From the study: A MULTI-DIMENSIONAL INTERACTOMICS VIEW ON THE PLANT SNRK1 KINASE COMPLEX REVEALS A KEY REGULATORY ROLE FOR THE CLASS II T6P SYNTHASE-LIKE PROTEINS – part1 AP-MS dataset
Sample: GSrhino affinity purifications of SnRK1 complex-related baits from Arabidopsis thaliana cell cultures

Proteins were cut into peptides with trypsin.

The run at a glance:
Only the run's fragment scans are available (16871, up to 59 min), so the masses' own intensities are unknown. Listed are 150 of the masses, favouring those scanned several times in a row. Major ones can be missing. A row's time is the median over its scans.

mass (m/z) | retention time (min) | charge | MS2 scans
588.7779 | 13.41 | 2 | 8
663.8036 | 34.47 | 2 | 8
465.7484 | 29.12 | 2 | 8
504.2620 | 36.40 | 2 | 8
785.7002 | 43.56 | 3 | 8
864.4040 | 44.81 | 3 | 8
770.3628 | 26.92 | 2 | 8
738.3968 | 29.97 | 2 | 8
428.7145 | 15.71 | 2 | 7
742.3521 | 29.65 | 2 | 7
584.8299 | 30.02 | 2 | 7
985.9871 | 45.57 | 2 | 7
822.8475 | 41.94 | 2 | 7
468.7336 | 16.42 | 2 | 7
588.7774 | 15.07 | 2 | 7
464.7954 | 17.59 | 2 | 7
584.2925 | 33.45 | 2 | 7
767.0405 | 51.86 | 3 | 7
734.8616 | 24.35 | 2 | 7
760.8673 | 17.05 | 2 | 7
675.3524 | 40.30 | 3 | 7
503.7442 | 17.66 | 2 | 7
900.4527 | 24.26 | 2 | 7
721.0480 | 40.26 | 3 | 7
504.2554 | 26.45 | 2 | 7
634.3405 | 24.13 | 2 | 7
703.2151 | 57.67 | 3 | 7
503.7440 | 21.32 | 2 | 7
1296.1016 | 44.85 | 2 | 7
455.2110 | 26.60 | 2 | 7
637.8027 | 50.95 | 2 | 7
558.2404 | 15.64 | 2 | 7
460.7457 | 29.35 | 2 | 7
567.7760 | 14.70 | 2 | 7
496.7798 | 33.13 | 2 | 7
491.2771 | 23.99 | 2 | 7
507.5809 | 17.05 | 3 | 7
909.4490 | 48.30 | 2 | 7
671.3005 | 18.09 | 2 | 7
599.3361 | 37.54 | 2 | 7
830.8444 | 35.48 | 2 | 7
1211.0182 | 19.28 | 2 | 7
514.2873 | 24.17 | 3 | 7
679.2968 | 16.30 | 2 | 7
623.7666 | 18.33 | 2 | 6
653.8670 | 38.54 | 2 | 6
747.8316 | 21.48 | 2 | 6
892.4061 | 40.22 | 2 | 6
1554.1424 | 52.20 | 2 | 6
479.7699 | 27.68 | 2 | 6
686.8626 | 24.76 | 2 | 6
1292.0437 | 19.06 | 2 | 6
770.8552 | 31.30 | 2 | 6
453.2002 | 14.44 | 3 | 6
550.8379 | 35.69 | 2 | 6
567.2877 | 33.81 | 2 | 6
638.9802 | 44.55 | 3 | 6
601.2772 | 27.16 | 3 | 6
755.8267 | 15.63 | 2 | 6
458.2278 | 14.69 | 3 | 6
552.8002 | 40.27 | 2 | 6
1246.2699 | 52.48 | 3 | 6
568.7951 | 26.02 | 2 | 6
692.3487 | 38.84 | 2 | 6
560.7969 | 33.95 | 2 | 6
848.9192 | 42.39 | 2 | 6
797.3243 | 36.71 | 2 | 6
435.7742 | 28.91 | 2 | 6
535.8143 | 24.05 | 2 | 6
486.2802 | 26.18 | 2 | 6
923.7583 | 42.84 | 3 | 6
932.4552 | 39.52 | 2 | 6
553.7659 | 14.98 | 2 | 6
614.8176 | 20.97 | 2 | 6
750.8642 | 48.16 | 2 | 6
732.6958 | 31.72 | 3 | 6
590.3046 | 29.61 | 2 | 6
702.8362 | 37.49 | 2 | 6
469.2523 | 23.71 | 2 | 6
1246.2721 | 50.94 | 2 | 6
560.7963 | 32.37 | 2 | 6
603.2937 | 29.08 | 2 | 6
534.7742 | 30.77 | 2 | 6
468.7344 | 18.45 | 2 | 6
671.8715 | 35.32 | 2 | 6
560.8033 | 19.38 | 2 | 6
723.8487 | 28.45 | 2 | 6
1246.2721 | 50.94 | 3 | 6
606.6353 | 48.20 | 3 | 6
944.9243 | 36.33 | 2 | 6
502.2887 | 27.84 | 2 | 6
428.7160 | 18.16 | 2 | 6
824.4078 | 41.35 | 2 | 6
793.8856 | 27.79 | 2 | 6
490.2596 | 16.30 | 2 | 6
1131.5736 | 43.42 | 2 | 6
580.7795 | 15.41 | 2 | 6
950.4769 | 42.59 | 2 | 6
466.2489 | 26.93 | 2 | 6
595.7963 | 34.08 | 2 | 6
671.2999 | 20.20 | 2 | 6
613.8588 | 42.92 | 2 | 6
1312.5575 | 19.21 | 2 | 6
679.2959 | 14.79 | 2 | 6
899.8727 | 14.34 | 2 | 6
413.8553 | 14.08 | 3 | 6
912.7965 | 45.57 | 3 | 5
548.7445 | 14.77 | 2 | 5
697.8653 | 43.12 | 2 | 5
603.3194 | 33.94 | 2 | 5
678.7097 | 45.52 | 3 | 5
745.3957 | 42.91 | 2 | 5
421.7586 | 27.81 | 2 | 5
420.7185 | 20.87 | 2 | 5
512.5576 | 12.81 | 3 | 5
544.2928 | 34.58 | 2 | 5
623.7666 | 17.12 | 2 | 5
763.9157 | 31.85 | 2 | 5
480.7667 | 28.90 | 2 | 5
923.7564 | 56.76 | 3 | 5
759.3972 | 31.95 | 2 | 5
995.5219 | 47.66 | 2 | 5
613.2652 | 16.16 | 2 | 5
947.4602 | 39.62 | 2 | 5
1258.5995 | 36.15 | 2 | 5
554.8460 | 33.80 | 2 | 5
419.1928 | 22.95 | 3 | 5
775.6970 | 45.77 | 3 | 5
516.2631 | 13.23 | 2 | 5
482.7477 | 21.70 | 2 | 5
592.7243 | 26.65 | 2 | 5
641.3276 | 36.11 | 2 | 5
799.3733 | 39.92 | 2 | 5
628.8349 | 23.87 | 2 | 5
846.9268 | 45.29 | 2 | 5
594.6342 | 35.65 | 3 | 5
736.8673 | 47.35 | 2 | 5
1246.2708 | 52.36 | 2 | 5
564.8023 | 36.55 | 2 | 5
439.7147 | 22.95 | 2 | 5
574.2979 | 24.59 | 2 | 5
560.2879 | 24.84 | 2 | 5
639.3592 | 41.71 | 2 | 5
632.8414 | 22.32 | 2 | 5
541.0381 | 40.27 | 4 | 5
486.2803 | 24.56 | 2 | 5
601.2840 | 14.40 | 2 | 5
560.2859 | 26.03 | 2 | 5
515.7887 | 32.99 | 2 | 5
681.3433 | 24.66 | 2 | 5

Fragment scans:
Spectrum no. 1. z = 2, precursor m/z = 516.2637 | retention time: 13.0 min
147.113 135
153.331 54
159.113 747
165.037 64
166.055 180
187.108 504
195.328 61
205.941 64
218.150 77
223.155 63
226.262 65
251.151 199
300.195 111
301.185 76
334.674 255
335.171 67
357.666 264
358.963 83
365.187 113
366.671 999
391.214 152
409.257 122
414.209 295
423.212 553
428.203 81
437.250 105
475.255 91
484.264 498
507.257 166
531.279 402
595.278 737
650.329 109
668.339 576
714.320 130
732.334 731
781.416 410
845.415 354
Fragment matches: 147.113 [y1 +K]; 218.150 [y2 +A]; 365.187 [y3 +M(ox)]; 595.278 [y5 +TE]; 732.334 [y6 +H]; 366.671 [y6^2]; 845.415 [y7 +I]; 423.212 [y7^2]; 187.108 [b2 +SV]; 300.195 [b3 +I]; 437.250 [b4 +H]; 301.185 [y3-CH4SO]; 531.279 [y5-CH4SO]; 668.339 [y6-CH4SO]; 714.320 [y6-H2O]; 334.674 [y6-CH4SO^2]; 357.666 [y6-H2O^2]; 781.416 [y7-CH4SO]; 391.214 [y7-CH4SO^2]; 414.209 [y7-H2O^2]; 159.113 [a2]; 409.257 [a4]; 484.264 [precursor-CH4SO^2]; 507.257 [precursor-H2O^2]; 223.155 [internal IH-CO]; 251.151 [internal IH]
Hits:
1. SVIHTEM(ox)AK | very high, 99%
Protein: AT3G21215 protein (At3g21215, Q9ASW4)

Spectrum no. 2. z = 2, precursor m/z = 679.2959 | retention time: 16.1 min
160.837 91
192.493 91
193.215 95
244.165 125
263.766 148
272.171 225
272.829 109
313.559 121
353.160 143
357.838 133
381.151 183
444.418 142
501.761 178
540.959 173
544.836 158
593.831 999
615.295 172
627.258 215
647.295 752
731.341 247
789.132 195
Fragment matches: 244.165 [y2 +PK]; 731.341 [y6]; 381.151 [b4]; 627.258 [b6 +M(ox)V]; 647.295 [precursor-CH4SO^2]
Hits:
1. DAGHM(ox)VPM(ox)DQPK | high, 90%
Protein: Serine carboxypeptidase-like 49 (SCPL49, P32826) (or a close relative)

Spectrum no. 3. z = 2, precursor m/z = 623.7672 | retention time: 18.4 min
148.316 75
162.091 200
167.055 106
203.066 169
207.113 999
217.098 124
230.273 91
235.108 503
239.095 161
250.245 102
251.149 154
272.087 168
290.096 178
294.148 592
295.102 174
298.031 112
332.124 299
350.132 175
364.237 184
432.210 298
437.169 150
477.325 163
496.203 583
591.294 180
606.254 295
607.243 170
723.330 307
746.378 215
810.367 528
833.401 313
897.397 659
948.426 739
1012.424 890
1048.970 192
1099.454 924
Fragment matches: 294.148 [y2 +M(ox)K]; 496.203 [y4 +SD]; 723.330 [y6 +VQ]; 810.367 [y7 +S]; 897.397 [y8 +S]; 1012.424 [y9 +D]; 1099.454 [y10 +S]; 235.108 [b2 +FS]; 350.132 [b3 +D]; 437.169 [b4 +S]; 432.210 [y4-CH4SO]; 606.254 [y5-H2O]; 607.243 [y5-NH3]; 833.401 [y8-CH4SO]; 948.426 [y9-CH4SO]; 217.098 [b2-H2O]; 332.124 [b3-H2O]; 207.113 [a2]; 203.066 [internal SD]; 272.087 [internal SDS-H2O]; 290.096 [internal SDS]
Hits:
1. FSDSSVQSDM(ox)K | very high, 99%
Protein: Heat shock 70 kDa protein 1 (HSP70-1, P22953)

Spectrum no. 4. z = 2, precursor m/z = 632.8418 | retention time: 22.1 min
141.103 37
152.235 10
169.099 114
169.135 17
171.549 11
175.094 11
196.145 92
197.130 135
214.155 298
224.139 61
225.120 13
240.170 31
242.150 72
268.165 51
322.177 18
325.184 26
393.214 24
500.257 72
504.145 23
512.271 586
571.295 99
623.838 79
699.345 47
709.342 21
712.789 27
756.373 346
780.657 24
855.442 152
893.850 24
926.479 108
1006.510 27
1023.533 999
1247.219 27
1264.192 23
Fragment matches: 500.257 [y5]; 571.295 [y6 +A]; 756.373 [y8 +GQ]; 855.442 [y9 +V]; 926.479 [y10 +A]; 1023.533 [y11 +P]; 512.271 [y11^2]; 242.150 [b2 +QI]; 1006.510 [y11-NH3]; 224.139 [b2-H2O]; 225.120 [b2-NH3]; 322.177 [b3-NH3]; 393.214 [b4-NH3]; 214.155 [a2]; 623.838 [precursor-H2O^2]; 141.103 [internal PA-CO]; 169.099 [internal PA]; 268.165 [internal PAV]; 325.184 [internal PAVG]
Hits:
1. QIPAVGQAGGPNR | very high, 99%
Protein: Chorismate synthase (CBE1, Q56YR0)

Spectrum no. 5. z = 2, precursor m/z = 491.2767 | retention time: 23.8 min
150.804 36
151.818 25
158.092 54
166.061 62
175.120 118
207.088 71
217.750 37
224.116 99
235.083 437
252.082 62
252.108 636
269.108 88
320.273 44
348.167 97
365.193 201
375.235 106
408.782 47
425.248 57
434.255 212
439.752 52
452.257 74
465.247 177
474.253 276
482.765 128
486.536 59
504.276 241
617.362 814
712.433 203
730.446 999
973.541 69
Fragment matches: 175.120 [y1 +R]; 375.235 [y3 +SL]; 504.276 [y4 +E]; 617.362 [y5 +I]; 730.446 [y6 +L]; 434.255 [y7^2 +H]; 252.108 [b2 +NH]; 365.193 [b3 +L]; 158.092 [y1-NH3]; 712.433 [y6-H2O]; 425.248 [y7-H2O^2]; 235.083 [b2-NH3]; 348.167 [b3-NH3]; 224.116 [a2]; 482.765 [precursor-NH3^2]
Hits:
1. NHLIESLR | very high, 99%
Protein: SNF1-related protein kinase catalytic subunit alpha KIN10 (KIN10, Q38997)

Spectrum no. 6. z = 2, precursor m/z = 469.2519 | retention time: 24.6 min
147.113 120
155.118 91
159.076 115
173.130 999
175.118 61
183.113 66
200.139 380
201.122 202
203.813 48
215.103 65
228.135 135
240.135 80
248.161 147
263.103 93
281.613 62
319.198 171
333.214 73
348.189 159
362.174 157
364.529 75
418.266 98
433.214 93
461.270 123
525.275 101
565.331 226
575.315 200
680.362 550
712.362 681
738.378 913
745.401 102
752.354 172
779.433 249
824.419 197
Fragment matches: 147.113 [y1 +K]; 248.161 [y2 +T]; 319.198 [y3 +A]; 418.266 [y4 +V]; 565.331 [y5 +F]; 680.362 [y6 +D]; 779.433 [y7 +V]; 159.076 [b2 +GT]; 201.122 [y4-NH3^2]; 240.135 [b3-H2O]; 362.174 [internal VDF]
Hits:
1. GTVDFVATK | very high, 99%
Protein: Protein transport protein SEC24 B (SEC24B, Q9M291)
Probably mixed in: SLYNLGGSK, charge 2, m/z 469.75; its peaks: 348.189 [y4]; 461.270 [y5]; 575.315 [y6]; 738.378 [y7]

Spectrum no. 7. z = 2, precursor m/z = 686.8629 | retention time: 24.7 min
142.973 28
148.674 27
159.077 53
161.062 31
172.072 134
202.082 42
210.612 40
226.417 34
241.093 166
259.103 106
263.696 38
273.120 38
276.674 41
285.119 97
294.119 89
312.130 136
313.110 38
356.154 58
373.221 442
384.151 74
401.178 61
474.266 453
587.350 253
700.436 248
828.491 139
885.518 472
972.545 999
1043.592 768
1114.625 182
Fragment matches: 373.221 [y3 +PTR]; 474.266 [y4 +T]; 587.350 [y5 +L]; 700.436 [y6 +L]; 828.491 [y7 +Q]; 885.518 [y8 +G]; 972.545 [y9 +S]; 1043.592 [y10 +A]; 1114.625 [y11 +A]; 172.072 [b2 +GN]; 259.103 [b3 +S]; 401.178 [b5 +AA]; 241.093 [b3-H2O]; 312.130 [b4-H2O]; 313.110 [b4-NH3]; 384.151 [b5-NH3]; 159.077 [internal SA]; 202.082 [internal NS]; 273.120 [internal NSA]
Hits:
1. GNSAASGQLLTPTR | very high, 99%
Protein: Sucrose nonfermenting 4-like protein (SNF4, Q944A6)

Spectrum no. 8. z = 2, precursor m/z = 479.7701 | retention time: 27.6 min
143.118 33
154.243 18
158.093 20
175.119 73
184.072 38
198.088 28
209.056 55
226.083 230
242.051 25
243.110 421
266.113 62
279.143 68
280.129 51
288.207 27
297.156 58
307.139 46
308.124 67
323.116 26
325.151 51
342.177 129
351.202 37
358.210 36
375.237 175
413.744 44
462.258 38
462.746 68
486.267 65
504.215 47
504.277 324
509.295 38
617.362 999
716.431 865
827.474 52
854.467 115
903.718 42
Fragment matches: 175.119 [y1 +R]; 288.207 [y2 +L]; 375.237 [y3 +S]; 504.277 [y4 +E]; 617.362 [y5 +L]; 716.431 [y6 +V]; 243.110 [b2 +NQ]; 342.177 [b3 +V]; 158.093 [y1-NH3]; 358.210 [y3-NH3]; 486.267 [y4-H2O]; 827.474 [y7-NH3]; 413.744 [y7-H2O^2]; 226.083 [b2-NH3]; 325.151 [b3-NH3]
Hits:
1. NQVLESLR | very high, 99%
Protein: SNF1-related protein kinase catalytic subunit alpha KIN11 (KIN11, P92958)

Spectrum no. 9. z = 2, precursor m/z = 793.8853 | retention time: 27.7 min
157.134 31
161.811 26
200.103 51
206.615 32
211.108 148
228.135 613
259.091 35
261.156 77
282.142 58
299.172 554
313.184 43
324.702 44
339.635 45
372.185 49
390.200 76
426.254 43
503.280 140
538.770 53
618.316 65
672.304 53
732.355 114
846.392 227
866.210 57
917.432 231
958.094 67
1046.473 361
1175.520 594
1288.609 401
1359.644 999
Fragment matches: 261.156 [y2 +NK]; 390.200 [y3 +E]; 503.280 [y4 +L]; 618.316 [y5 +D]; 732.355 [y6 +N]; 846.392 [y7 +N]; 917.432 [y8 +A]; 1046.473 [y9 +E]; 1175.520 [y10 +E]; 1288.609 [y11 +L]; 1359.644 [y12 +A]; 228.135 [b2 +VQ]; 299.172 [b3 +A]; 372.185 [y3-H2O]; 211.108 [b2-NH3]; 282.142 [b3-NH3]; 200.103 [internal QA]; 259.091 [internal EE]
Hits:
1. VQALEEANNDLENK | very high, 99%
Protein: Keratin, type I cytoskeletal 9 (KRT9, P35527, Homo sapiens) (or a close relative), a common contaminant

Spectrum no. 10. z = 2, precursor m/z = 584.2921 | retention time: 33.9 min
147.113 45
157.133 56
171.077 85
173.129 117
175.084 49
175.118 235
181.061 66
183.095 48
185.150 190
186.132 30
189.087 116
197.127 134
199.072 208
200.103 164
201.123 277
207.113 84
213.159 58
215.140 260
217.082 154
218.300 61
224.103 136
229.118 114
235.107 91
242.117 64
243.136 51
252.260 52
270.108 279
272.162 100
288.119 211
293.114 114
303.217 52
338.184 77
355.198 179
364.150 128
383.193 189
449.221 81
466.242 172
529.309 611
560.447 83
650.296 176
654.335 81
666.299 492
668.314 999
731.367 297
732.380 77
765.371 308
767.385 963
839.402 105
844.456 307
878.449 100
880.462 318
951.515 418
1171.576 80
Fragment matches: 175.118 [y1 +R]; 338.184 [y2 +Y]; 466.242 [y3 +Q]; 668.314 [y4 +W(ox)]; 767.385 [y5 +V]; 880.462 [y6 +L]; 951.515 [y7 +A]; 217.082 [b2 +ES]; 288.119 [b3 +A]; 449.221 [y3-NH3]; 199.072 [b2-H2O]; 270.108 [b3-H2O]; 383.193 [b4-H2O]; 189.087 [a2]; 213.159 [internal LV]; 272.162 [internal SAL]
Hits:
1. ESALVW(ox)QYR | high, 90%
Protein: Probable alpha,alpha-trehalose-phosphate synthase [UDP-forming] 7 (TPS7, Q9LMI0)

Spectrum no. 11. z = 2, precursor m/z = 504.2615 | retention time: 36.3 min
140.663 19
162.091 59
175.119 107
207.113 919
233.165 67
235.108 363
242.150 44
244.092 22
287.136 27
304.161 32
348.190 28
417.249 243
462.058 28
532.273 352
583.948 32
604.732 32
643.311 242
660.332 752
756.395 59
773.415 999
Fragment matches: 175.119 [y1 +R]; 304.161 [y2 +E]; 417.249 [y3 +L]; 532.273 [y4 +D]; 660.332 [y5 +Q]; 773.415 [y6 +L]; 235.108 [b2 +SF]; 348.190 [b3 +L]; 287.136 [y2-NH3]; 643.311 [y5-NH3]; 756.395 [y6-NH3]; 207.113 [a2]; 242.150 [internal LQ]; 244.092 [internal QD]
Hits:
1. SFLQDLER | low, 50%
2. SFIQDLER | low, 50%
These differ only by I and L, which have the same mass.
Protein: Alpha,alpha-trehalose-phosphate synthase [UDP-forming] 5 (TPS5, O23617) (or a close relative)

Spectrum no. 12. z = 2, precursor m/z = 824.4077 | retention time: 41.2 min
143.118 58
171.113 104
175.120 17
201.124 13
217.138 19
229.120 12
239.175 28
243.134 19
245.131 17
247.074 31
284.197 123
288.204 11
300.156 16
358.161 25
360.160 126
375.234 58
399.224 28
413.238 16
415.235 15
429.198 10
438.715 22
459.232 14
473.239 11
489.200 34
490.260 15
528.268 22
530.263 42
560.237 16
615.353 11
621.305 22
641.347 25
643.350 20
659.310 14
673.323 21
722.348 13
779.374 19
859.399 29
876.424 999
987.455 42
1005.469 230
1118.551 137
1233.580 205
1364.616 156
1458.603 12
Fragment matches: 175.120 [y1 +R]; 288.204 [y2 +L]; 375.234 [y3 +S]; 490.260 [y4 +D]; 621.305 [y5 +M]; 722.348 [y6 +T]; 779.374 [y7 +G]; 876.424 [y8 +P]; 438.715 [y8^2]; 1005.469 [y9 +E]; 1118.551 [y10 +L]; 1233.580 [y11 +D]; 1364.616 [y12 +M]; 171.113 [b2 +AV]; 284.197 [b3 +L]; 415.235 [b4 +M]; 530.263 [b5 +D]; 643.350 [b6 +L]; 473.239 [y4-NH3]; 859.399 [y8-NH3]; 987.455 [y9-H2O]; 143.118 [a2]; 615.353 [a6]; 201.124 [internal SL]; 217.138 [internal LM-CO]; 229.120 [internal DL]; 243.134 [internal LE]; 245.131 [internal LM]; 247.074 [internal MD]; 358.161 [internal DLE]; 360.160 [internal LMD]; 489.200 [internal MDLE]
Hits:
1. AVLMDLEPGTMDSLR | low, 50%
2. AVLMDLEPGTMDSIR | low, 50%
These differ only by I and L, which have the same mass.
Protein: Tubulin beta-4 chain (TUBB4, P24636) (or a close relative)

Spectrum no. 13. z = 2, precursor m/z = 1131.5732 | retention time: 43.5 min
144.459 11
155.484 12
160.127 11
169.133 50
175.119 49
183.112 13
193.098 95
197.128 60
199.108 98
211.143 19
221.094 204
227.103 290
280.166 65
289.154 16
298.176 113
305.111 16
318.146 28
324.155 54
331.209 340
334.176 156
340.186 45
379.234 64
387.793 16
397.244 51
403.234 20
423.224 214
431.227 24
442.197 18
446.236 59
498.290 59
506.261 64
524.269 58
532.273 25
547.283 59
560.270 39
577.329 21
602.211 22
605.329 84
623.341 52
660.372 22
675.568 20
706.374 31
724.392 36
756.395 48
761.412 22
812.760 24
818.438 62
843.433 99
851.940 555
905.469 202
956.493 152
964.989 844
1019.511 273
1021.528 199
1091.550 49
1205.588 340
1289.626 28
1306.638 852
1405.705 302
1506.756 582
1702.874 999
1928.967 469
Fragment matches: 175.119 [y1 +R]; 331.209 [y3 +GV]; 446.236 [y4 +N(deam)]; 547.283 [y5 +T]; 660.372 [y6 +L]; 761.412 [y7 +T]; 818.438 [y8 +G]; 905.469 [y9 +S]; 1019.511 [y10 +N]; 1205.588 [y11 +W]; 1306.638 [y12 +T]; 1405.705 [y13 +V]; 1506.756 [y14 +T]; 1702.874 [y16 +PV]; 851.940 [y16^2]; 1928.967 [y18 +PE]; 964.989 [y18^2]; 1021.528 [y19^2 +L]; 221.094 [b2 +GY]; 334.176 [b3 +L]; 431.227 [b4 +P]; 560.270 [b5 +E]; 756.395 [b7 +PV]; 843.433 [y16-NH3^2]; 193.098 [a2]; 403.234 [a4]; 532.273 [a5]; 169.133 [internal PV-CO]; 197.128 [internal PV]; 199.108 [internal PE-CO]; 211.143 [internal LP]; 227.103 [internal PE]; 280.166 [internal PVT-H2O]; 298.176 [internal PVT]; 324.155 [internal PEP]; 340.186 [internal LPE]; 397.244 [internal PVTV]; 423.224 [internal PEPV]; 498.290 [internal PVTVT]; 524.269 [internal PEPVT]; 623.341 [internal PEPVTV]
Hits:
1. GYLPEPVTVTWNSGTLTN(deam)GVR | very high, 99%

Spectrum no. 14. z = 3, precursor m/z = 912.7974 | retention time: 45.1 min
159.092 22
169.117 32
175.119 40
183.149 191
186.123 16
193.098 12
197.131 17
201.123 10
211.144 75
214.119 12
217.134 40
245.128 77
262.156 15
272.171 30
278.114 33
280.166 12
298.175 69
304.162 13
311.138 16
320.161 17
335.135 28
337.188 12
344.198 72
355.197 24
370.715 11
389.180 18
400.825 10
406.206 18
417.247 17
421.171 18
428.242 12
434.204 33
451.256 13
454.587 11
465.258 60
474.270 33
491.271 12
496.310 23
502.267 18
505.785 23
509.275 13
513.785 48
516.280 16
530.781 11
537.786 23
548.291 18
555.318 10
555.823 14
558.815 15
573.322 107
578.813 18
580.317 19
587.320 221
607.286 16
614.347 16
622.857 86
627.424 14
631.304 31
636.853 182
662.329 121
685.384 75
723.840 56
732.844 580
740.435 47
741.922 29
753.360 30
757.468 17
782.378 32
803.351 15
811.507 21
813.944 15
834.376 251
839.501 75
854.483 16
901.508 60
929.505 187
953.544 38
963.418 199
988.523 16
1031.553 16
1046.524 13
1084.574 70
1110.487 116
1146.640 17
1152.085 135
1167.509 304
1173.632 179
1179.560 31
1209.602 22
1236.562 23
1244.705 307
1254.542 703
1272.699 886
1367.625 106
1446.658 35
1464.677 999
Fragment matches: 175.119 [y1 +R]; 304.162 [y2 +E]; 417.247 [y3 +I]; 548.291 [y4 +M]; 662.329 [y5 +N]; 389.180 [y6^2 +D]; 834.376 [y7 +G]; 963.418 [y8 +E]; 1110.487 [y9 +F]; 1167.509 [y10 +G]; 1254.542 [y11 +S]; 1367.625 [y12 +I]; 1464.677 [y13 +P]; 732.844 [y13^2]; 782.378 [y14^2 +V]; 1152.085 [y20^2]; 320.161 [b3 +VGY]; 434.204 [b4 +N]; 929.505 [b8]; 465.258 [b8^2]; 513.785 [b9^2 +P]; 1173.632 [b10 +F]; 587.320 [b10^2]; 1272.699 [b11 +V]; 636.853 [b11^2]; 685.384 [b12^2 +P]; 741.922 [b13^2 +I]; 813.944 [b15^2 +SG]; 1446.658 [y13-H2O]; 723.840 [y13-H2O^2]; 406.206 [a4]; 901.508 [a8]; 1244.705 [a11]; 183.149 [internal IP-CO]; 197.131 [internal VP]; 201.123 [internal IS]; 211.144 [internal IP]; 217.134 [internal PF-CO]; 245.128 [internal PF]; 278.114 [internal YN]; 280.166 [internal PIS-H2O]; 298.175 [internal PIS]; 335.135 [internal GYN]; 344.198 [internal PFV]; 355.197 [internal PISG]; 421.171 [internal SGFE]; 496.310 [internal PDK(me3)I]; 502.267 [internal PISGF]; 631.304 [internal PISGFE]; 740.435 [internal PDK(me3)IPF]
Hits:
1. VGYNPDK(me3)IPFVPISGFEGDNMIER | high, 85%
Protein: Elongation factor 1-alpha 1 (A1, P0DH99)

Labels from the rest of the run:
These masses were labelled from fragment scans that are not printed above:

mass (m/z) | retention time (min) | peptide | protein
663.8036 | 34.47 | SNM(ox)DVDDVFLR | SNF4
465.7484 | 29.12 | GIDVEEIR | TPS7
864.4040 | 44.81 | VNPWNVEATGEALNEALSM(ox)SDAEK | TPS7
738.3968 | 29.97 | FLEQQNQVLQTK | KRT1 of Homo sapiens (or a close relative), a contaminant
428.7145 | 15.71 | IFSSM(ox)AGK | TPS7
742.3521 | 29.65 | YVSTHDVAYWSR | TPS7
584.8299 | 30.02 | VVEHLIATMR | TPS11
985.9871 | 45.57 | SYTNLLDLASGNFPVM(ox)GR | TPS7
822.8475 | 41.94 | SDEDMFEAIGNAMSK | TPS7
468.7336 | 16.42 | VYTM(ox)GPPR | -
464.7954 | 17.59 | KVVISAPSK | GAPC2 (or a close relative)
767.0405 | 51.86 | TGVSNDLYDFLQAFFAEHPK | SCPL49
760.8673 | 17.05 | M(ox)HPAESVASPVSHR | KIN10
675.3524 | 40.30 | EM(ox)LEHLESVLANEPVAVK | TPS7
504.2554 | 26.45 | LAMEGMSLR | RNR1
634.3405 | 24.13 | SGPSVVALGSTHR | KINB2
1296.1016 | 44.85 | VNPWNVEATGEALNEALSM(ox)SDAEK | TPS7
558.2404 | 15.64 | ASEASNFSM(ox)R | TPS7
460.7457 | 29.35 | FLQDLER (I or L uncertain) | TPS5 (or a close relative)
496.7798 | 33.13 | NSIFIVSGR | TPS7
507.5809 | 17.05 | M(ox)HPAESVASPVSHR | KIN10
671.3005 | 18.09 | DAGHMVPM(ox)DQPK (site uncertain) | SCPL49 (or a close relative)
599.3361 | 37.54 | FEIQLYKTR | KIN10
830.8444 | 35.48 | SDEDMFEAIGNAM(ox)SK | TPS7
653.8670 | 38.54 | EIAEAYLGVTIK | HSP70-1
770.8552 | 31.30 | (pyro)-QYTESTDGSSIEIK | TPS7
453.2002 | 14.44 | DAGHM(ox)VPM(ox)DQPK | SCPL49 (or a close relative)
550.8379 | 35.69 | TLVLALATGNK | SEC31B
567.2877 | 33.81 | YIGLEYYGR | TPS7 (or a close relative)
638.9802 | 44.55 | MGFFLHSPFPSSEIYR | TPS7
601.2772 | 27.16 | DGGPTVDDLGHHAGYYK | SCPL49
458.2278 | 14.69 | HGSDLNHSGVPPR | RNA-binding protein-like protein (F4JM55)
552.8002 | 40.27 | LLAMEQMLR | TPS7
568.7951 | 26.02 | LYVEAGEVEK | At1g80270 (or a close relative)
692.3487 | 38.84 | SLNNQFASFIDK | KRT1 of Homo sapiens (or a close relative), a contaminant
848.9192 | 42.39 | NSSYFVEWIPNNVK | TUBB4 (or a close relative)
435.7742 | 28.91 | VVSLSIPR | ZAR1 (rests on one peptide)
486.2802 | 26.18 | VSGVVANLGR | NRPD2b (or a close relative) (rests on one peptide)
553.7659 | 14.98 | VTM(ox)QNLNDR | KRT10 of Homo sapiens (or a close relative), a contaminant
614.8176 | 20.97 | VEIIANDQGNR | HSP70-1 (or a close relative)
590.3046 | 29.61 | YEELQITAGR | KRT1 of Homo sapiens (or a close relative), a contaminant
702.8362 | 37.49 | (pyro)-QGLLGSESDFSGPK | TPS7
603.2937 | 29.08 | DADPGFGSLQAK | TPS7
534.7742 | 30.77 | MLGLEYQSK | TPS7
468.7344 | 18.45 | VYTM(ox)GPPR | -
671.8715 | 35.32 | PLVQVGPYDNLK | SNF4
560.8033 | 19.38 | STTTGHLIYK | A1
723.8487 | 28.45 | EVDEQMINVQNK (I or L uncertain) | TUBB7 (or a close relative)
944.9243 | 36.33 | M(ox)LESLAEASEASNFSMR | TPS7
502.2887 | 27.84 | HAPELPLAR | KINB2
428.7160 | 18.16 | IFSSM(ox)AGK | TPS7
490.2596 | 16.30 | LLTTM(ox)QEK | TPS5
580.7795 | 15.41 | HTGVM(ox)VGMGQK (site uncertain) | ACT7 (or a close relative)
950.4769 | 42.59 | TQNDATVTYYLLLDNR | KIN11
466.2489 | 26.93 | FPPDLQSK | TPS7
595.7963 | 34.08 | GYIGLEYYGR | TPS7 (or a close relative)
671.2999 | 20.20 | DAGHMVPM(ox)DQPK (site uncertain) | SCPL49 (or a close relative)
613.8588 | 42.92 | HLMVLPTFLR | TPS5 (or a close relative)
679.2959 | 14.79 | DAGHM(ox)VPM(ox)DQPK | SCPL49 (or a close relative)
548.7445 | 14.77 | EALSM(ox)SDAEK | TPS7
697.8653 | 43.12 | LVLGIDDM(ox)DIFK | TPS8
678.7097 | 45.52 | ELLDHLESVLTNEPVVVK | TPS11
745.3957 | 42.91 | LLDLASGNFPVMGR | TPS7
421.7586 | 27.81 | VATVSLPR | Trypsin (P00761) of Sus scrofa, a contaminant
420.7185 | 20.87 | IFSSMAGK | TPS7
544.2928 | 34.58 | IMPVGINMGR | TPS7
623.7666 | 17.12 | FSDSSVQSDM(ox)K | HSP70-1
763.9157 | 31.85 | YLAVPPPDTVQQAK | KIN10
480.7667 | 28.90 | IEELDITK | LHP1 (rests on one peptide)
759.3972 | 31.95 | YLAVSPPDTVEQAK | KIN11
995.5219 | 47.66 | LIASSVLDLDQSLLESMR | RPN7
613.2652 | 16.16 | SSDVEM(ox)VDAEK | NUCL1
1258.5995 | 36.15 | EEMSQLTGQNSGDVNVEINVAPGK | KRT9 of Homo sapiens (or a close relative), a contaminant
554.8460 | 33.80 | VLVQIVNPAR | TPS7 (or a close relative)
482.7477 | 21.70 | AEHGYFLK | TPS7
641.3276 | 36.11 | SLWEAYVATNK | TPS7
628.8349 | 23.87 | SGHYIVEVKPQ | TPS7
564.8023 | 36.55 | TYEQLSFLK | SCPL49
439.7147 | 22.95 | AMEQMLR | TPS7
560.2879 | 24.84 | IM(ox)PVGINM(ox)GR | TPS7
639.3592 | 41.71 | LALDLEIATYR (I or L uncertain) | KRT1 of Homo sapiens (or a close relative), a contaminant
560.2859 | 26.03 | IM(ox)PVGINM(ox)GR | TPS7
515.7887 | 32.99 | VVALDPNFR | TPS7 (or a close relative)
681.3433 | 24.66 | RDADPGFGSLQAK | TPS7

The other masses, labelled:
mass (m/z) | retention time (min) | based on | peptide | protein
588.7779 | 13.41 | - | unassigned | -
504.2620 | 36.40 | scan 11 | SFLQDLER (I or L uncertain) | TPS5 (or a close relative)
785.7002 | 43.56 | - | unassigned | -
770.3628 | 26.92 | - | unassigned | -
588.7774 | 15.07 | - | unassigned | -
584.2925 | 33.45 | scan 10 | ESALVW(ox)QYR | TPS7
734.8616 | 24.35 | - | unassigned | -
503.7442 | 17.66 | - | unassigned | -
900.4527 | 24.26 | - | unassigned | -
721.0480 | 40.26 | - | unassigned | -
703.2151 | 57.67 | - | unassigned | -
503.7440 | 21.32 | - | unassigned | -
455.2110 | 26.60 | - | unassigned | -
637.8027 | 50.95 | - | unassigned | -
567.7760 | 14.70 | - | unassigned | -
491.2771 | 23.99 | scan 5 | NHLIESLR | KIN10
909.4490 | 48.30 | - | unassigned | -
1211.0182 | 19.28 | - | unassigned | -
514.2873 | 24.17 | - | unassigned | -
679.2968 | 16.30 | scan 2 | DAGHM(ox)VPM(ox)DQPK | SCPL49 (or a close relative)
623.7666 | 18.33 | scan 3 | FSDSSVQSDM(ox)K | HSP70-1
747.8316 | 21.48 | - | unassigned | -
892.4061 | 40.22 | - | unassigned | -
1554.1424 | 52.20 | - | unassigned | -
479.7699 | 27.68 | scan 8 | NQVLESLR | KIN11
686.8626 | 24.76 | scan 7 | GNSAASGQLLTPTR | SNF4
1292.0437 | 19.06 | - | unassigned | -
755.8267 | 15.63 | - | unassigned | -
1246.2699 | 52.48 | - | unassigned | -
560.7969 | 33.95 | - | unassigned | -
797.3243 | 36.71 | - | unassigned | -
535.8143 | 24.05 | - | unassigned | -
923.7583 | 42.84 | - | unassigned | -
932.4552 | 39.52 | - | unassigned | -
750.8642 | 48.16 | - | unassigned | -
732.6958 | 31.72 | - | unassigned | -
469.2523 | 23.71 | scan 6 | GTVDFVATK | SEC24B
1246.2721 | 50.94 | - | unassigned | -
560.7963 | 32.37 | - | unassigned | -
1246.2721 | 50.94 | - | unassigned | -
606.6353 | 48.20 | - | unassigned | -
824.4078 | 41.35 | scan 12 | AVLMDLEPGTMDSLR (I or L uncertain) | TUBB4 (or a close relative)
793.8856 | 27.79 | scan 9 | VQALEEANNDLENK | KRT9 of Homo sapiens (or a close relative), a contaminant
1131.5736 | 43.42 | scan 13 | GYLPEPVTVTWNSGTLTN(deam)GVR | -
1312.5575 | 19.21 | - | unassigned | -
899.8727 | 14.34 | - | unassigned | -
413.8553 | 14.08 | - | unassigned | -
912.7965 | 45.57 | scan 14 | VGYNPDK(me3)IPFVPISGFEGDNMIER | A1
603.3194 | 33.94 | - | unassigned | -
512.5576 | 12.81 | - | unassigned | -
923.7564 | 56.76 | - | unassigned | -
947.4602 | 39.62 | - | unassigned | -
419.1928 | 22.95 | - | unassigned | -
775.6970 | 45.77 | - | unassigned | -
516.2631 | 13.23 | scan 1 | SVIHTEM(ox)AK | AT3G21215 protein (Q9ASW4)
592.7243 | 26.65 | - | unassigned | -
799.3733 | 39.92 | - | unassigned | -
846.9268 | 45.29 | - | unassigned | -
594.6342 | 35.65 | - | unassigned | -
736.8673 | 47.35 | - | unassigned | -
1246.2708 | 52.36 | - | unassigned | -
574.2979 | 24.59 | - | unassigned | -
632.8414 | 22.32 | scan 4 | QIPAVGQAGGPNR | CBE1
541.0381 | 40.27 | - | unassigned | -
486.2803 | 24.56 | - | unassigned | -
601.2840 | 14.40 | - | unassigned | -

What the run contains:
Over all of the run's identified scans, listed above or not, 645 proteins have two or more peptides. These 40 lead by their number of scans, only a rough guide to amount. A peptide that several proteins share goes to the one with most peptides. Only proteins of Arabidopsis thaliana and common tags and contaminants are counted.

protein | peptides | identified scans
Probable alpha,alpha-trehalose-phosphate synthase [UDP-forming] 7 (TPS7, Q9LMI0) | 176 | 1211
Heat shock 70 kDa protein 1 (HSP70-1, P22953) | 56 | 216
Probable alpha,alpha-trehalose-phosphate synthase [UDP-forming] 11 (TPS11, Q9ZV48) | 67 | 204
Alpha,alpha-trehalose-phosphate synthase [UDP-forming] 5 (TPS5, O23617) | 68 | 188
Keratin, type II cytoskeletal 1 (KRT1, P04264, Homo sapiens), a common contaminant | 43 | 143
Tubulin beta-4 chain (TUBB4, P24636) | 47 | 125
Sucrose nonfermenting 4-like protein (SNF4, Q944A6) | 39 | 109
Keratin, type I cytoskeletal 10 (KRT10, P13645, Homo sapiens), a common contaminant | 31 | 107
Serine carboxypeptidase-like 49 (SCPL49, P32826) | 31 | 104
SNF1-related protein kinase catalytic subunit alpha KIN10 (KIN10, Q38997) | 25 | 95
Elongation factor 2 (LOS1, Q9ASR1) | 41 | 86
SNF1-related protein kinase catalytic subunit alpha KIN11 (KIN11, P92958) | 32 | 86
Keratin, type I cytoskeletal 9 (KRT9, P35527, Homo sapiens), a common contaminant | 28 | 86
Elongation factor 1-alpha 1 (A1, P0DH99) | 25 | 78
Chorismate synthase (CBE1, Q56YR0) | 33 | 66
Tubulin alpha-6 chain (TUBA6, P29511) | 27 | 63
Probable alpha,alpha-trehalose-phosphate synthase [UDP-forming] 9 (TPS9, Q9LRA7) | 30 | 60
Eukaryotic initiation factor 4A-1 (EIF4A1, P41376) | 23 | 57
Elongation factor Tu, chloroplastic (TUFA, P17745) | 19 | 57
Water stress and hypersensitive response domain-containing protein (AXX17_At2g41600, A0A178VUS5) | 21 | 56
Heat shock 70 kDa protein 3 (HSP70-3, O65719) | 21 | 52
Probable alpha,alpha-trehalose-phosphate synthase [UDP-forming] 8 (TPS8, Q0WUI9) | 18 | 50
Protein RRC1 (RRC1, Q9C5J3) | 29 | 41
Heat shock 70 kDa protein 9, mitochondrial (HSP70-9, Q8GUM2) | 20 | 40
Chaperone protein ClpC2, chloroplastic (CLPC2, Q9SXJ7) | 26 | 38
Keratin, type II cytoskeletal 2 epidermal (KRT2, P35908, Homo sapiens), a common contaminant | 25 | 38
Probable alpha,alpha-trehalose-phosphate synthase [UDP-forming] 10 (TPS10, O80738) | 22 | 38
26S proteasome regulatory subunit 6A homolog A (RPT5A, Q9SEI2) | 13 | 35
Ribonuclease II, chloroplastic/mitochondrial (RNR1, Q6NQJ6) | 2 | 33
Clathrin heavy chain 1 (CHC1, Q0WNJ6) | 26 | 32
Tubulin beta-7 chain (TUBB7, P29515) | 11 | 32
DEAD-box ATP-dependent RNA helicase 53, mitochondrial (RH53, Q9LUW5) | 22 | 31
SNF1-related protein kinase regulatory subunit beta-2 (KINB2, Q9SCY5) | 10 | 31
Heat shock 70 kDa protein 10, mitochondrial (HSP70-10, Q9LDZ0) | 18 | 30
SUPPRESSOR-OF-WHITE-APRICOT/SURP RNA-binding domain containing protein 1 (SWAP1, O49570) | 14 | 27
26S proteasome regulatory subunit 4 homolog A (RPT2A, Q9SZD4) | 16 | 26
Nucleolin 1 (NUCL1, Q9FVQ1) | 14 | 26
26S proteasome non-ATPase regulatory subunit 2 homolog A (RPN1A, Q9SIV2) | 18 | 24
Heat shock 70 kDa protein 7, chloroplastic (HSP70-7, Q9LTX9) | 18 | 24
Heat shock protein 90-2 (HSP90-2, P55737) | 16 | 24